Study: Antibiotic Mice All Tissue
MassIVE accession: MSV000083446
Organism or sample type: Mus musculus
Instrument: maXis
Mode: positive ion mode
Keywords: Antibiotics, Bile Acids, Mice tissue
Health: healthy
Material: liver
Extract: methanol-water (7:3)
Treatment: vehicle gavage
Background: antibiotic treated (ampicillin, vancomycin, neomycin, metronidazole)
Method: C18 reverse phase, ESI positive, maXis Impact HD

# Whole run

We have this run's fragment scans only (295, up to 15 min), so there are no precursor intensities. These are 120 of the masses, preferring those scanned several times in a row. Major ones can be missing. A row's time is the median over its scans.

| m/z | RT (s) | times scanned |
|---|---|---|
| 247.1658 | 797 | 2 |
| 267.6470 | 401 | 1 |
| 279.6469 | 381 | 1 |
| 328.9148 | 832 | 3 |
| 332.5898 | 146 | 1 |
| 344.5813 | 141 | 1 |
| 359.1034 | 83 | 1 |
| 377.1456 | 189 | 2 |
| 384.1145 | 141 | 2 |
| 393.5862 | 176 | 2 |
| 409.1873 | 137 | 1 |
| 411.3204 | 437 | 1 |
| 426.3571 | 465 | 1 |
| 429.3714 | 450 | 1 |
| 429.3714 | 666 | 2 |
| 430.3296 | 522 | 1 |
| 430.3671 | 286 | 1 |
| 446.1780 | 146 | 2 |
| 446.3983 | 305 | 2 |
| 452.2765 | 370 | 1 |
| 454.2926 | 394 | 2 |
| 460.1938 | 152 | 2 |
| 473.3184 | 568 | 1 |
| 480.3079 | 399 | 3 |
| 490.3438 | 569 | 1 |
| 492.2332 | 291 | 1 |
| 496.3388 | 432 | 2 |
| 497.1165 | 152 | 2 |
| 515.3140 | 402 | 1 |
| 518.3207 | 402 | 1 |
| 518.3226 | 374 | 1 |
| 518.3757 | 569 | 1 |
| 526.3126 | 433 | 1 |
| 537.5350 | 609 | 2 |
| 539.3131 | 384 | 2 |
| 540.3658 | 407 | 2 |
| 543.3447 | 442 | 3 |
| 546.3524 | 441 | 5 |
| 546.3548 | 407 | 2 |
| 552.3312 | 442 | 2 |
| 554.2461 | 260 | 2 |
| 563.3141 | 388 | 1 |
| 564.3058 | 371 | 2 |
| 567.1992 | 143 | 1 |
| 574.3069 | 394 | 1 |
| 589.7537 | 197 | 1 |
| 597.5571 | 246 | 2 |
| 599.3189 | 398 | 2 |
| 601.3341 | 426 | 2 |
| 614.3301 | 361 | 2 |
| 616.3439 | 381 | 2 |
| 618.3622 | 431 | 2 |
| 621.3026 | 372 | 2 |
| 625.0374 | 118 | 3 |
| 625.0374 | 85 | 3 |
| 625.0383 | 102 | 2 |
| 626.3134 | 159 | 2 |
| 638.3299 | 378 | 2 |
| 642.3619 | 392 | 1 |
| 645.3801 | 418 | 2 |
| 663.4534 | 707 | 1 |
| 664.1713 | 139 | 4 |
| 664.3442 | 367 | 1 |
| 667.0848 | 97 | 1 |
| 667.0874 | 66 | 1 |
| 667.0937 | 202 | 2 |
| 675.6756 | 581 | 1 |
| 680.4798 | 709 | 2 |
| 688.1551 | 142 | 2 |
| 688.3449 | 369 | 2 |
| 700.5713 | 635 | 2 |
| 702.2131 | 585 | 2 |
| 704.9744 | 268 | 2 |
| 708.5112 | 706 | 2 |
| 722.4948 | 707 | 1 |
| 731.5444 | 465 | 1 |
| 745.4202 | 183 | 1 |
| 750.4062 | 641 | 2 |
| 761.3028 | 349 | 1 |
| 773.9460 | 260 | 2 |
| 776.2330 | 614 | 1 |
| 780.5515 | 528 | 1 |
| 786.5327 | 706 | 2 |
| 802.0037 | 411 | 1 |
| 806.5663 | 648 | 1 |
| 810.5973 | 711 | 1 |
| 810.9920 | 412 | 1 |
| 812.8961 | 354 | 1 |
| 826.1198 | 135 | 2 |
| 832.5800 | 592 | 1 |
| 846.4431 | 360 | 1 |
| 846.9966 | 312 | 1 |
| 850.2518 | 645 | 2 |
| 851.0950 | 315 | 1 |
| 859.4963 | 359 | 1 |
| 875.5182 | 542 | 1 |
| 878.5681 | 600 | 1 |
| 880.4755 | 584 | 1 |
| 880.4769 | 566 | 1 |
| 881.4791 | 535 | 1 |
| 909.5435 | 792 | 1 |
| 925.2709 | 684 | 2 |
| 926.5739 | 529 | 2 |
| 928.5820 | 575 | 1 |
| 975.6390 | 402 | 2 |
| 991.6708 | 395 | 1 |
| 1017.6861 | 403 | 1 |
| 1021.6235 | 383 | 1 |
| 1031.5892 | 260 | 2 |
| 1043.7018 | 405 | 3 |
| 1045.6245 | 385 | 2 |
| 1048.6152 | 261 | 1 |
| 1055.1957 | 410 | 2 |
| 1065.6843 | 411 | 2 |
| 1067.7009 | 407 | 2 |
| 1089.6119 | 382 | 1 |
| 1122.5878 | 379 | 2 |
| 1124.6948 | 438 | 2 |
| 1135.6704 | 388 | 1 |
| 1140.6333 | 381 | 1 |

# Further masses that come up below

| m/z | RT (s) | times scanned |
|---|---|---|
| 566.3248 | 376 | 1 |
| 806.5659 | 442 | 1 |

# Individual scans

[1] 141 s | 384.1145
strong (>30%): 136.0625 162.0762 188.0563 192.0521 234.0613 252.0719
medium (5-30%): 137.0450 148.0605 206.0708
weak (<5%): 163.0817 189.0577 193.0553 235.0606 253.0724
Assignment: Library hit: S-N6-succinyladenosine; C14H17N5O8; [M+H]+; O=C(O)CC(Nc1ncnc2c1ncn2C1OC(CO)C(O)C1O)C(=O)O. (Nucleosides, nucleotides, and analogues > Purine nucleosides).
Peak assignments: 252.0719 C9H10N5O4+ (*n1cnc2c(NC(CC(=O)O)C(=O)O)ncnc21); 234.0613 C9H8N5O3+; 206.0708 C13H8N3+; 192.0521 C9H8N2O3+•; 188.0563 C8H6N5O+; 136.0625 C7H8N2O+•

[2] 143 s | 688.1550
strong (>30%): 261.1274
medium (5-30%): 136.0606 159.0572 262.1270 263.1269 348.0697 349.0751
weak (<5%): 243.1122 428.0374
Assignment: [M+H]+ of C21H35N7O13P2S: 3'-Dephosphocoenzyme A, CC(C)(COP(=O)(O)OP(=O)(O)OCC1OC(n2cnc3c(N)ncnc32)C(O)C1O)C(O)C(=O)NCCC(=O)NCCS. Class: Purine nucleotides.
Structure candidates for C21H35N7O13P2S [M+H]+, most likely first: 3'-Dephosphocoenzyme A, CC(C)(COP(=O)(O)OP(=O)(O)OCC1OC(n2cnc3c(N)ncnc32)C(O)C1O)C(O)C(=O)NCCC(=O)NCCS (99%); none of these (1%)

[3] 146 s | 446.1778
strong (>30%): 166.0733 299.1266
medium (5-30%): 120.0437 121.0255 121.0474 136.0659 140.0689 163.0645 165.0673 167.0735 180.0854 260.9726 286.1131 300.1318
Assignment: [M+H]+ of C19H23N7O6, probably Tetrahydrofolic acid, Nc1nc2c(c(=O)[nH]1)NC(CNc1ccc(C(=O)NC(CCC(=O)O)C(=O)O)cc1)CN2. Class: Pteridines and derivatives.
Peak assignments: 286.1131 C10H16N5O5+; 180.0854 C6H14NO5+; 166.0733 C8H10N2O2+•; 140.0689 C5H8N4O+•; 120.0437 C7H6NO+
Structure candidates for C19H23N7O6 [M+H]+, most likely first: Tetrahydrofolic acid, Nc1nc2c(c(=O)[nH]1)NC(CNc1ccc(C(=O)NC(CCC(=O)O)C(=O)O)cc1)CN2 (81%); none of these (19%)

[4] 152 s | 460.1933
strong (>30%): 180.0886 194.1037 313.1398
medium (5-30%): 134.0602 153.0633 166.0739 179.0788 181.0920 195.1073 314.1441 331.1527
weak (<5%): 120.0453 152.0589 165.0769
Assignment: [M+H]+ of C20H25N7O6: 5-methyltetrahydrofolic acid, CN1c2c(nc(N)[nH]c2=O)NCC1CNc1ccc(C(=O)NC(CCC(=O)O)C(=O)O)cc1. Class: Pteridines and derivatives.
Peak assignments: 313.1398 C15H17N6O2+ (*C(=O)c1ccc(NCC2CNc3nc(N)[nH]c(=O)c3N2C)cc1); 194.1037 C8H12N5O+ (*CC1CNc2nc(N)[nH]c(=O)c2N1C); 180.0886 C9H12N2O2+•; 166.0739 C8H10N2O2+•; 134.0602 C8H8NO+
Structure candidates for C20H25N7O6 [M+H]+, most likely first: 5-methyltetrahydrofolic acid, CN1c2c(nc(N)[nH]c2=O)NCC1CNc1ccc(C(=O)NC(CCC(=O)O)C(=O)O)cc1 (93%); none of these (7%)

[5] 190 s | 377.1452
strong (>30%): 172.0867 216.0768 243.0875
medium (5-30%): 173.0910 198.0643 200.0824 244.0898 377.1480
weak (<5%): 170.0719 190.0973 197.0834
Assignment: [M+H]+ of C17H20N4O6. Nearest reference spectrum Riboflavin, Cc1cc2nc3c(=O)[nH]c(=O)nc-3n(CC(O)C(O)C(O)CO)c2cc1C; the fit is partial, so an isomer is as likely. Compound class: Pteridines and derivatives.
Peak assignments: 377.1480 C17H21N4O6+ (precursor); 243.0875 C12H11N4O2+; 216.0768 C11H10N3O2+; 190.0973 C10H12N3O+; 172.0867 C10H10N3+

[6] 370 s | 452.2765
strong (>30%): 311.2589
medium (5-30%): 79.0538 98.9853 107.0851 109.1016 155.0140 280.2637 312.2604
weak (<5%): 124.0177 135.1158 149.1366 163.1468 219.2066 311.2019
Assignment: Fragments are those of a lysophosphatidylethanolamine. Mass fits LPE 16:1, C21H42NO7P, as [M+H]+.
Peak assignments: 135.1158 C10H15+; 109.1016 C8H13+; 107.0851 C8H11+; 79.0538 C6H7+

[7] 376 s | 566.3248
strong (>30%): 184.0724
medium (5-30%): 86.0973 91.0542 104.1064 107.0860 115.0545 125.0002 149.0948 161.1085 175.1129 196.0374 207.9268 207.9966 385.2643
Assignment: Tentatively the lipid LPC 22:7 (C30H48NO7P, [M+H]+). This scan alone may not settle the call.
Peak assignments: 149.0948 C10H13O+; 125.0002 C2H6O4P+; 115.0545 C9H7+; 107.0860 C8H11+; 104.1064 C5H14NO+; 91.0542 C7H7+

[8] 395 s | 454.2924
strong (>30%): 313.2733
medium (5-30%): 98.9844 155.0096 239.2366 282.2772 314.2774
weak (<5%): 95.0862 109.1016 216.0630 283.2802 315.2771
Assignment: lysophosphatidylethanolamine; LPE 16:0; C21H44NO7P; [M+H]+.
Peak assignments: 313.2733 C19H37O3+; 282.2772 C18H36NO+; 239.2366 C16H31O+; 216.0630 C5H15NO6P+; 155.0096 C3H8O5P+; 109.1016 C8H13+; 98.9844 H4O4P+

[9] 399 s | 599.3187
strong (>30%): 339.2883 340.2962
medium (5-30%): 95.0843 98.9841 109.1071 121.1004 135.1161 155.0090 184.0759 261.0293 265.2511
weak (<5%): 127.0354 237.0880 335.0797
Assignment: C27H52O12P+; most likely C27H51O12P as [M+H]+. No structure assigned. Class: Glycerophospholipids.
Peak assignments: 339.2883 C21H39O3+; 265.2511 C18H33O+; 261.0293 C13H10O4P+; 237.0880 C9H18O5P+; 155.0090 C3H8O5P+; 135.1161 C10H15+; 121.1004 C9H13+; 98.9841 H4O4P+; 95.0843 C7H11+

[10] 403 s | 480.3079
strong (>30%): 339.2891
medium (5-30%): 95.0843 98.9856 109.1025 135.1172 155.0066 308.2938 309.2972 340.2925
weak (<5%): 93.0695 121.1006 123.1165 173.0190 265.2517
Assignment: lysophosphatidylethanolamine; LPE 18:1; C23H46NO7P; [M+H]+.
Peak assignments: 339.2891 C21H39O3+; 308.2938 C20H38NO+; 265.2517 C18H33O+; 135.1172 C10H15+; 95.0843 C7H11+; 93.0695 C7H9+

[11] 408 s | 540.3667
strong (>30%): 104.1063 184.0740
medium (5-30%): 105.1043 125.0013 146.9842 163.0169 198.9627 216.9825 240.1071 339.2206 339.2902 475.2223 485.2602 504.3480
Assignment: Tentatively the lipid LPC 18:0;O (C26H54NO8P, [M+H]+). This scan alone may not settle the call.
Peak assignments: 339.2902 C24H37N+•; 198.9627 C3H4O8P+; 146.9842 C4H4O4P+; 104.1063 C5H14NO+

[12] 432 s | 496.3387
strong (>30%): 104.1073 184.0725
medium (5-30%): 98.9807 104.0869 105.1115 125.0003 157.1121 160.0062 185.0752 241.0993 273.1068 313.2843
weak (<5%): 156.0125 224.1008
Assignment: Fragments are those of a lysophosphatidylcholine. Mass fits LPC 16:0, C24H50NO7P, as [M+H]+. The spectrum gives chain length, not branching or attachment site.
Peak assignments: 125.0003 C2H6O4P+; 104.1073 C5H14NO+

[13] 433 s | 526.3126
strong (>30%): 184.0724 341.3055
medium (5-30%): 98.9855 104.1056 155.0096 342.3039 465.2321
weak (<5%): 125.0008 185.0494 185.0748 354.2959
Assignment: Tentatively the lipid LPS 18:0 (C24H48NO9P, [M+H]+).
Peak assignments: 155.0096 C3H8O5P+

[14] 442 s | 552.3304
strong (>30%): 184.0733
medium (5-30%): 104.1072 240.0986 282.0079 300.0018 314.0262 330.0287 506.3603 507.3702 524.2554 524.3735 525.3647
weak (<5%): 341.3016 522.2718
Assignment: C26H51NO9P+; most likely C26H50NO9P as [M+H]+. No structure assigned. This scan alone may not settle the call.
Peak assignments: 240.0986 C8H19NO5P+; 104.1072 C5H14NO+

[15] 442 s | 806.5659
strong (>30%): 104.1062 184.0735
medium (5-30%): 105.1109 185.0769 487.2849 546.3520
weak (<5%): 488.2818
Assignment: Level 3: PC 38:6 | C46H80NO8P | [M+H]+. Sum composition; the individual chains are not resolved.
Peak assignments: 546.3520 C28H53NO7P+; 104.1062 C5H14NO+

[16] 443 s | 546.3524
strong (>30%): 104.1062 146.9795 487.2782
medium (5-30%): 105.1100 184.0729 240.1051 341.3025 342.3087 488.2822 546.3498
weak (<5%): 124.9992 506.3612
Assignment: Tentative: LPC 18:0 (C26H54NO7P, [M+Na]+). Branching and the place of the chain on the backbone are not determined. Compound class: lysophosphatidylcholine.
Peak assignments: 546.3498 C26H54NNaO7P+ (precursor); 487.2782 C23H45NaO7P+ (C3H9N lost); 104.1062 C5H14NO+

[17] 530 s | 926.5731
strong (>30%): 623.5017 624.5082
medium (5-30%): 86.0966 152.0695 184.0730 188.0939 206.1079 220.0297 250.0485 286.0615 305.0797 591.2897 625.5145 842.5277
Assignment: [M+H]+ of C49H84NO13P; a weak lead is CCC=CCC=CCC=CCC=CCC=CCC=CCCC(=O)OC(COC(=O)CCCCCCCCCCCCCCC)COP(=O)(O)OCCNCC1(O)OCC(O)C(O)C1O or something close to it. Class: Glycerophospholipids.
Peak assignments: 624.5082 C37H71NO4P+; 623.5017 C41H67O4+; 591.2897 C28H48O11P+; 305.0797 C19H13O4+; 286.0615 C15H13NO3P+; 250.0485 C15H8NO3+; 152.0695 C8H10NO2+; 86.0966 C5H12N+

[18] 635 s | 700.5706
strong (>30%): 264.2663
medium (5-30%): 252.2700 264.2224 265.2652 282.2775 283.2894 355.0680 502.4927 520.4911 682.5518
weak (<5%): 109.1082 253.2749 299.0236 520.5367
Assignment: The fragments point to hexosylceramide: HexCer 18:1;O2/16:0, C40H77NO8, [M+H]+.
Peak assignments: 282.2775 C18H36NO+

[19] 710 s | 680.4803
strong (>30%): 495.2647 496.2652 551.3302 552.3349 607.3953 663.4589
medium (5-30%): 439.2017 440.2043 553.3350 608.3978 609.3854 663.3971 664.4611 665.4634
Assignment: [M+NH4]+ of C42H63O4P, probably Tris(2,4-di-tert-butylphenyl)phosphate, CC(C)(C)c1ccc(OP(=O)(Oc2ccc(C(C)(C)C)cc2C(C)(C)C)Oc2ccc(C(C)(C)C)cc2C(C)(C)C)c(C(C)(C)C)c1.

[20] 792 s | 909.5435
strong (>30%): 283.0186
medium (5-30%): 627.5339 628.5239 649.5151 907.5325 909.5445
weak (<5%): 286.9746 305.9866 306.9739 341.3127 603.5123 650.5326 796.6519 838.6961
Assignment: Tentatively the lipid PI 38:4 (C47H83O13P, [M+Na]+).
Peak assignments: 909.5445 C47H83NaO13P+ (precursor); 627.5339 C41H71O4+; 603.5123 C42H67O2+; 283.0186 C6H13NaO9P+

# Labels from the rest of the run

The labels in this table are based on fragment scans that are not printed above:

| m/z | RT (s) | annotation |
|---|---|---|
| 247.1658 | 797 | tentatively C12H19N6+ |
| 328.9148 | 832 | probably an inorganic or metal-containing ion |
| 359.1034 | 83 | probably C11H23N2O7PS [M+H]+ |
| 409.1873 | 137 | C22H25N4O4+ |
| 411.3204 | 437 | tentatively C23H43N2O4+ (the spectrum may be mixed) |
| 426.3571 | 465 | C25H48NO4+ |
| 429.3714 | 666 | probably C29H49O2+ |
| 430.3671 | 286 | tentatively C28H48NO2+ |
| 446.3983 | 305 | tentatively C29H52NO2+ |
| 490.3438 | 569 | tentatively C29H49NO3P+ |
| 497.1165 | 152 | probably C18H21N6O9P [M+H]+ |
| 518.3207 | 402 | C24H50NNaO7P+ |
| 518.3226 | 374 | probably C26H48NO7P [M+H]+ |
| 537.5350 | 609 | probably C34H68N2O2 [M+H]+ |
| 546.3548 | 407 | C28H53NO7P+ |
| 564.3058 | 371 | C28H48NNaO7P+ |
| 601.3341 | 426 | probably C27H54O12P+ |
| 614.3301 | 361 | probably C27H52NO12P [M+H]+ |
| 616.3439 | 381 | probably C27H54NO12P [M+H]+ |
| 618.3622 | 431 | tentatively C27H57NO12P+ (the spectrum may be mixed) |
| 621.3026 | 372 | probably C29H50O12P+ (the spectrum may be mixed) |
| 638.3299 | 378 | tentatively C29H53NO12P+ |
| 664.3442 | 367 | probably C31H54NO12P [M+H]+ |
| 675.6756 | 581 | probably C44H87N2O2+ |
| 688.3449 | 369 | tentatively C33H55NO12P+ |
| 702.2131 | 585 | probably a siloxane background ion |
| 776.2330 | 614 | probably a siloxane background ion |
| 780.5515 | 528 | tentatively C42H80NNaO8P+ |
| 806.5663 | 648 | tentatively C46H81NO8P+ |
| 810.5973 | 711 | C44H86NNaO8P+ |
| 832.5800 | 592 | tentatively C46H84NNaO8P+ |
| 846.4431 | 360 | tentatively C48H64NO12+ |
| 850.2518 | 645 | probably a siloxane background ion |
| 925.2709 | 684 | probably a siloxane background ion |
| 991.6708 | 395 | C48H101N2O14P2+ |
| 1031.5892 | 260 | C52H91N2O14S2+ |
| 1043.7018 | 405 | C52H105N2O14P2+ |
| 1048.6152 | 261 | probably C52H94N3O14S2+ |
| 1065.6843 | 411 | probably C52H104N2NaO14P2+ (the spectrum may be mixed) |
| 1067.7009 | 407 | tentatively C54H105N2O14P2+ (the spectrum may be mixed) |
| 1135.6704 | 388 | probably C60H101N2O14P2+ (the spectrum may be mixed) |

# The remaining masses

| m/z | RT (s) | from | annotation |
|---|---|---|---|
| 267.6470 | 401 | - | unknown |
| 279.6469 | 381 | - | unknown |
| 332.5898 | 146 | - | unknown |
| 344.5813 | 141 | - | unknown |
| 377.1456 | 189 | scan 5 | tentatively Riboflavin or an isomer, C17H20N4O6 [M+H]+ |
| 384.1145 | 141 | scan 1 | putatively S-N6-succinyladenosine, C14H17N5O8 [M+H]+ |
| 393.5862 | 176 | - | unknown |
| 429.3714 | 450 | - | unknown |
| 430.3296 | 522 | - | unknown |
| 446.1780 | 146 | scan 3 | likely Tetrahydrofolic acid, C19H23N7O6 [M+H]+ |
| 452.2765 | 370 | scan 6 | LPE 16:1, C21H42NO7P [M+H]+ |
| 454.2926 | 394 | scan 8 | LPE 16:0, C21H44NO7P [M+H]+ |
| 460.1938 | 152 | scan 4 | 5-methyltetrahydrofolic acid, C20H25N7O6 [M+H]+ |
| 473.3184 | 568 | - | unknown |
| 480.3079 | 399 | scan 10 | LPE 18:1, C23H46NO7P [M+H]+ |
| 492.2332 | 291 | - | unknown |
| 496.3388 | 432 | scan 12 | LPC 16:0, C24H50NO7P [M+H]+ |
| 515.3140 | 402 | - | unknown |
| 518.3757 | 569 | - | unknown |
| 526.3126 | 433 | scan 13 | tentatively LPS 18:0, C24H48NO9P [M+H]+ |
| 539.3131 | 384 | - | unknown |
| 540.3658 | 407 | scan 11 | tentatively LPC 18:0;O, C26H54NO8P [M+H]+ |
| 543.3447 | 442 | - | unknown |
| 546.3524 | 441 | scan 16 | tentatively LPC 18:0 or an isomer, C26H54NO7P [M+Na]+ |
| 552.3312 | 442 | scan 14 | probably C26H50NO9P [M+H]+ |
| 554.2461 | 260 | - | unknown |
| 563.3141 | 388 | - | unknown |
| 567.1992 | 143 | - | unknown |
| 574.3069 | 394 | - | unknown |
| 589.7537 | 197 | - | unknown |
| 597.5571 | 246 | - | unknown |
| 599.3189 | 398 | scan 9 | probably C27H51O12P [M+H]+ |
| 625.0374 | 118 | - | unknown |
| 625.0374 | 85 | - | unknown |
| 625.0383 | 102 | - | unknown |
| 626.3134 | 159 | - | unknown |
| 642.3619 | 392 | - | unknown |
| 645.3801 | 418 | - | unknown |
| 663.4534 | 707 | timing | probably [M+H]+ of the molecule that gives 680.4798 (likely Tris(2,4-di-tert-butylphenyl)phosphate), usually a lab contaminant |
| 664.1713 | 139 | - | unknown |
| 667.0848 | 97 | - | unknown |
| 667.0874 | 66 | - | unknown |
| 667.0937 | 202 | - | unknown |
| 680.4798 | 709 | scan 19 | likely Tris(2,4-di-tert-butylphenyl)phosphate, C42H63O4P [M+NH4]+, usually a lab contaminant |
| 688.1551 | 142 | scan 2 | 3'-Dephosphocoenzyme A, C21H35N7O13P2S [M+H]+ |
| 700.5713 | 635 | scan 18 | HexCer 18:1;O2/16:0, C40H77NO8 [M+H]+ |
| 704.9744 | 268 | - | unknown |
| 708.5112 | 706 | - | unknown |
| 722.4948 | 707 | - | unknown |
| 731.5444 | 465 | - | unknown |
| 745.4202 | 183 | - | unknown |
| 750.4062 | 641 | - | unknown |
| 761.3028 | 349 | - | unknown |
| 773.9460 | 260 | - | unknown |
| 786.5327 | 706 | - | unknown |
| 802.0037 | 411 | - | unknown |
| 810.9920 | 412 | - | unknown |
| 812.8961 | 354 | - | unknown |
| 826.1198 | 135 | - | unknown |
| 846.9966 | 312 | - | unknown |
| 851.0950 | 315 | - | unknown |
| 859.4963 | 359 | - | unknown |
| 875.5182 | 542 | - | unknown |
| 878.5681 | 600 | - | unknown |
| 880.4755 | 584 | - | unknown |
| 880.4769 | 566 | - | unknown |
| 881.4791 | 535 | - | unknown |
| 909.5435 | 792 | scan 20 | tentatively PI 38:4, C47H83O13P [M+Na]+ |
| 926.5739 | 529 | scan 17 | tentatively CCC=CCC=CCC=CCC=CCC=CCC=CCCC(=O)OC(COC(=O)CCCCCCCCCCCCCCC)COP(=O)(O)OCCNCC1(O)OCC(O)C(O)C1O or an isomer, C49H84NO13P [M+H]+ |
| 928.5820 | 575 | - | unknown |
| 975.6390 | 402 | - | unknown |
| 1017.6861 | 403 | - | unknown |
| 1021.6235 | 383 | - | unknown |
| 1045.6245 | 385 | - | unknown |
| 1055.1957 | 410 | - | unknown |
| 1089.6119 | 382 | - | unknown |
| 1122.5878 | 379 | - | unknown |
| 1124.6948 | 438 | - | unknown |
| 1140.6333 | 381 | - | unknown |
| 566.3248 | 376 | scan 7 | tentatively LPC 22:7, C30H48NO7P [M+H]+ |
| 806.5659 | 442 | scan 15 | PC 38:6, C46H80NO8P [M+H]+ |

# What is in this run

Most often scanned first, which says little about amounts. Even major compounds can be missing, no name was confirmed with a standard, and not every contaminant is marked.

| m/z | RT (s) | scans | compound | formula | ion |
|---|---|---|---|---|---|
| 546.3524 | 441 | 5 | tentatively LPC 18:0 or an isomer | C26H54NO7P | [M+Na]+ |
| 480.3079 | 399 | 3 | LPE 18:1 | C23H46NO7P | [M+H]+ |
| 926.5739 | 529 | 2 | tentatively CCC=CCC=CCC=CCC=CCC=CCC=CCCC(=O)OC(COC(=O)CCCCCCCCCCCCCCC)COP(=O)(O)OCCNCC1(O)OCC(O)C(O)C1O or an isomer | C49H84NO13P | [M+H]+ |
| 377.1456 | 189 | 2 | tentatively Riboflavin or an isomer | C17H20N4O6 | [M+H]+ |
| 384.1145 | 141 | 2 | putatively S-N6-succinyladenosine | C14H17N5O8 | [M+H]+ |
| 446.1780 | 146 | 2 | likely Tetrahydrofolic acid | C19H23N7O6 | [M+H]+ |
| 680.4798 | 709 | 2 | likely Tris(2,4-di-tert-butylphenyl)phosphate, usually a lab contaminant | C42H63O4P | [M+NH4]+ |
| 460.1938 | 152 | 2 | 5-methyltetrahydrofolic acid | C20H25N7O6 | [M+H]+ |
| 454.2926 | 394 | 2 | LPE 16:0 | C21H44NO7P | [M+H]+ |
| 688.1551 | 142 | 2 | 3'-Dephosphocoenzyme A | C21H35N7O13P2S | [M+H]+ |
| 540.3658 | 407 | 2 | tentatively LPC 18:0;O | C26H54NO8P | [M+H]+ |
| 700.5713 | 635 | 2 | HexCer 18:1;O2/16:0 | C40H77NO8 | [M+H]+ |
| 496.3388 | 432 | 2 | LPC 16:0 | C24H50NO7P | [M+H]+ |
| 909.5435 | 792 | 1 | tentatively PI 38:4 | C47H83O13P | [M+Na]+ |
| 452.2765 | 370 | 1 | LPE 16:1 | C21H42NO7P | [M+H]+ |
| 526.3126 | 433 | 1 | tentatively LPS 18:0 | C24H48NO9P | [M+H]+ |
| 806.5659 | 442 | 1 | PC 38:6 | C46H80NO8P | [M+H]+ |
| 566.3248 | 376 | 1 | tentatively LPC 22:7 | C30H48NO7P | [M+H]+ |